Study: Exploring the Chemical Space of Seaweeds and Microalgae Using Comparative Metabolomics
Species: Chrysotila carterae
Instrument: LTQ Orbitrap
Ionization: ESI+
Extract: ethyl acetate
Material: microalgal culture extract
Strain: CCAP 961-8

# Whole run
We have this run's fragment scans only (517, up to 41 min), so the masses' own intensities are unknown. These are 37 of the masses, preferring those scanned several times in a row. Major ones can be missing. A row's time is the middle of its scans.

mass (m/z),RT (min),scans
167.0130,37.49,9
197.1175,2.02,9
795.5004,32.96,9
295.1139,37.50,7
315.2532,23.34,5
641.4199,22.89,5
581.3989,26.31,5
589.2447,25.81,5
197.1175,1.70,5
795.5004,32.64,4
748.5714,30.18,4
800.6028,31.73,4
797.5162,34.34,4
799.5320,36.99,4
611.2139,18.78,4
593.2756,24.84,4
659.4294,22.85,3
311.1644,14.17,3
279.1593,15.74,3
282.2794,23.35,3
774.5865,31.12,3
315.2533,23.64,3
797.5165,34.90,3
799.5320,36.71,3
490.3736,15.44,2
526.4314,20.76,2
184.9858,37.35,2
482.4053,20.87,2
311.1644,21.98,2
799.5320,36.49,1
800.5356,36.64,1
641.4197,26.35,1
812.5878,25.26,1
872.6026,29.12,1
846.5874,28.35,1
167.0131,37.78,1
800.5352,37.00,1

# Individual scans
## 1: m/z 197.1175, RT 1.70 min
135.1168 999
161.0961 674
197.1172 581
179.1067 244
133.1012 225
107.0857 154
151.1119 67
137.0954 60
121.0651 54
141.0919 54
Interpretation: Tentative: Loliolide (C11H16O3, [M+H]+), CC1(C)CC(O)CC2(C)OC(=O)C=C12, or a close isomer.
Peaks:
107.0857 = C8H11+ loss of C3H6O3
121.0651 = C8H9O+ loss of C3H8O2
133.1012 = C10H13+ loss of CH2O2 + H2O
135.1168 = C10H15+ loss of CH2O3
137.0954 = C9H13O+ loss of C2H4O2
151.1119 = C10H15O+ loss of CH2O2
161.0961 = C11H13O+ loss of 2 H2O
179.1067 = C11H15O2+ loss of H2O
197.1172 = C11H17O3+ (precursor)

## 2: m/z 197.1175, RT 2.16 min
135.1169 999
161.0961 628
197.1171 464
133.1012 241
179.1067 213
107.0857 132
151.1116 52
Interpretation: Tentative: Loliolide (C11H16O3, [M+H]+), CC1(C)CC(O)CC2(C)OC(=O)C=C12, or a close isomer.
Peaks:
107.0857 = C8H11+ loss of C3H6O3
133.1012 = C10H13+ loss of CH2O2 + H2O
135.1169 = C10H15+ loss of CH2O3
151.1116 = C10H15O+ loss of CH2O2
161.0961 = C11H13O+ loss of 2 H2O
179.1067 = C11H15O2+ loss of H2O
197.1171 = C11H17O3+ (precursor)

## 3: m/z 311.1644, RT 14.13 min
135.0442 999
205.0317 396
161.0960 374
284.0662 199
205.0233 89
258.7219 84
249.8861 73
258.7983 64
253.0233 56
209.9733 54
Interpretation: Likely Avobenzone, COc1ccc(C(=O)CC(=O)c2ccc(C(C)(C)C)cc2)cc1 (C20H22O3, [M+H]+). Class: Linear 1,3-diarylpropanoids.
Possible structures for C20H22O3 [M+H]+ (probability):
Avobenzone, COc1ccc(C(=O)CC(=O)c2ccc(C(C)(C)C)cc2)cc1: 0.89
not listed: 0.11
Peaks:
135.0442 = C8H7O2+ methylenedioxybenzyl or methoxybenzoyl
161.0960 = C11H13O+ (*C(=O)c1ccc(C(C)(C)C)cc1)

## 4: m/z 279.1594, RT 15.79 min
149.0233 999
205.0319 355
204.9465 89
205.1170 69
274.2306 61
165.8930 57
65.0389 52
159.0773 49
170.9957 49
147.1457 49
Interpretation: Likely formula C16H22O4 ([M+H]+, ion C16H23O4+). Class: Benzene and substituted derivatives.
Possible structures for C16H22O4 [M+H]+ (probability):
Dibutyl phthalate, CCCCOC(=O)c1ccccc1C(=O)OCCCC: 0.19
Diisobutyl phthalate, CC(C)COC(=O)c1ccccc1C(=O)OCC(C)C: 0.07
2-Methyl butyl propyl phthalate, CCCOC(=O)c1ccccc1C(=O)OCC(C)CC: 0.05
Octyl hydrogen phthalate, CCCCCCCCOC(=O)c1ccccc1C(=O)O: 0.03
not listed: 0.66
Peaks:
65.0389 = C5H5+
149.0233 = C8H5O3+ loss of C8H18O

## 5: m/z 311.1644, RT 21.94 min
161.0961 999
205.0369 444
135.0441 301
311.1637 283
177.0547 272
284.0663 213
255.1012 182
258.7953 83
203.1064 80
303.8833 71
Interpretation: Likely formula C20H22O3 ([M+H]+, ion C20H23O3+).
Possible structures for C20H22O3 [M+H]+ (probability):
Avobenzone, COc1ccc(C(=O)CC(=O)c2ccc(C(C)(C)C)cc2)cc1: 0.19
not listed: 0.81
Peaks:
135.0441 = C8H7O2+ loss of C12H16O
161.0961 = C11H13O+ loss of C9H10O2
177.0547 = C10H9O3+ loss of C10H14
203.1064 = C13H15O2+ loss of C7H8O
255.1012 = C16H15O3+ loss of C4H8
311.1637 = C20H23O3+ (precursor)

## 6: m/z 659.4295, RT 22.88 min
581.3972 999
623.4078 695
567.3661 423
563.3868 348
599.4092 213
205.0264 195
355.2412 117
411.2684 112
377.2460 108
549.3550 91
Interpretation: Tentatively Fucoxanthin, CC(=O)OC1CC(C)(C)C(=C=CC(C)=CC=CC(C)=CC=CC=C(C)C=CC=C(C)C(=O)CC23OC2(C)CC(O)CC3(C)C)C(C)(O)C1 (C42H58O6, [M+H]+).
Possible structures for C42H58O6 [M+H]+ (probability):
Fucoxanthin, CC(=O)OC1CC(C)(C)C(=C=CC(C)=CC=CC(C)=CC=CC=C(C)C=CC=C(C)C(=O)CC23OC2(C)CC(O)CC3(C)C)C(C)(O)C1: 0.68
not listed: 0.32
Peaks:
355.2412 = C27H31+
411.2684 = C30H35O+
563.3868 = C40H51O2+
581.3972 = C40H53O3+ loss of C2H6O3
599.4092 = C40H55O4+ loss of C2H4O2
623.4078 = C42H55O4+ loss of 2 H2O

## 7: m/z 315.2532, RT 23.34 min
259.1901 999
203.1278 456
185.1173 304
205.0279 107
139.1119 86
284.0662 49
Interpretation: Neutral formula C18H34O4 ([M+H]+); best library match Dibutyl sebacate, SMILES CCCCOC(=O)CCCCCCCCC(=O)OCCCC.
Peaks:
139.1119 = C9H15O+ loss of C9H20O3
185.1173 = C10H17O3+ loss of C8H18O
203.1278 = C10H19O4+ loss of C8H16
259.1901 = C14H27O4+ (*OC(=O)CCCCCCCCC(=O)OCCCC)

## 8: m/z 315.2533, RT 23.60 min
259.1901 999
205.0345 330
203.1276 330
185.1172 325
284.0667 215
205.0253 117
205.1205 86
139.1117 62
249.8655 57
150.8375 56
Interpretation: [M+H]+ of C18H34O4; a weak lead is Dibutyl sebacate, CCCCOC(=O)CCCCCCCCC(=O)OCCCC or something close to it. Class: Fatty Acyls. A better scan would help confirm this.
Possible structures for C18H34O4 [M+H]+ (probability):
Dibutyl sebacate, CCCCOC(=O)CCCCCCCCC(=O)OCCCC: 0.35
10-octoxy-10-oxodecanoic acid, CCCCCCCCOC(=O)CCCCCCCCC(=O)O: 0.03
not listed: 0.62
Peaks:
139.1117 = C9H15O+ loss of C9H20O3
185.1172 = C10H17O3+ loss of C8H18O
203.1276 = C10H19O4+ loss of C8H16
259.1901 = C14H27O4+ loss of C4H8

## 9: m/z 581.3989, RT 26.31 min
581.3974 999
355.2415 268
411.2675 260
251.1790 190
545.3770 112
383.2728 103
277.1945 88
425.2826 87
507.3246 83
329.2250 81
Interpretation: Likely formula C40H52O3 ([M+H]+, ion C40H53O3+).
Peaks:
251.1790 = C19H23+
277.1945 = C21H25+
355.2415 = C27H31+
383.2728 = C29H35+ loss of C11H18O3
411.2675 = C30H35O+ loss of C10H18O2
425.2826 = C31H37O+ loss of C9H16O2
507.3246 = C36H43O2+ loss of C4H10O
545.3770 = C40H49O+ loss of 2 H2O
581.3974 = C40H53O3+ (precursor)

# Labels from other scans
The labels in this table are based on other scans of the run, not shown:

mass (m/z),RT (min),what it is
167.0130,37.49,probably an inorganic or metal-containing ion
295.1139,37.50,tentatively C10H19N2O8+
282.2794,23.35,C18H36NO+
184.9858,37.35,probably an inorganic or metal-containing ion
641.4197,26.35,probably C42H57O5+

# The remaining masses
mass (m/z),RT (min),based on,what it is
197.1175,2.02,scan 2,"tentatively Loliolide or an isomer, C11H16O3 [M+H]+"
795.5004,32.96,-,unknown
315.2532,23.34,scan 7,"putatively Dibutyl sebacate, C18H34O4 [M+H]+, usually a lab contaminant"
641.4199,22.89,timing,probably [M+H-H2O]+ of the molecule that gives 659.4294 (tentatively Fucoxanthin)
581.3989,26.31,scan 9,probably C40H52O3 [M+H]+
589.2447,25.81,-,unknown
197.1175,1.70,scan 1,"tentatively Loliolide or an isomer, C11H16O3 [M+H]+"
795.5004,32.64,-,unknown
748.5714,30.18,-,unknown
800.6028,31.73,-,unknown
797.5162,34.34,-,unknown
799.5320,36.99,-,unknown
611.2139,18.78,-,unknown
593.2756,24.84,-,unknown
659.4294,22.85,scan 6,"tentatively Fucoxanthin, C42H58O6 [M+H]+"
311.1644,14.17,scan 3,"likely Avobenzone, C20H22O3 [M+H]+"
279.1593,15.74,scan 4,probably C16H22O4 [M+H]+
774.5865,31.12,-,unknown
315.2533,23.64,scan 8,"tentatively Dibutyl sebacate or an isomer, C18H34O4 [M+H]+, usually a lab contaminant"
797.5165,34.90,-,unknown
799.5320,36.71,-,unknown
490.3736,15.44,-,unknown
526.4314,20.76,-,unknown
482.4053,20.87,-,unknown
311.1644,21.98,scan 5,probably C20H22O3 [M+H]+
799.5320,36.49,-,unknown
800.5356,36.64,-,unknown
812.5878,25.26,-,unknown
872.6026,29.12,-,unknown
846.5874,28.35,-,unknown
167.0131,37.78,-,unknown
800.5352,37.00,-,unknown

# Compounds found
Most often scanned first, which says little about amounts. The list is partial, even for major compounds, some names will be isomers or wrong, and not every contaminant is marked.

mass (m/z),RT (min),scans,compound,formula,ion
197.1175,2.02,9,tentatively Loliolide or an isomer,C11H16O3,[M+H]+
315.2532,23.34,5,"putatively Dibutyl sebacate, usually a lab contaminant",C18H34O4,[M+H]+
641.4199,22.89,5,tentatively Fucoxanthin,C42H58O6,probably [M+H-H2O]+
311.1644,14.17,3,likely Avobenzone,C20H22O3,[M+H]+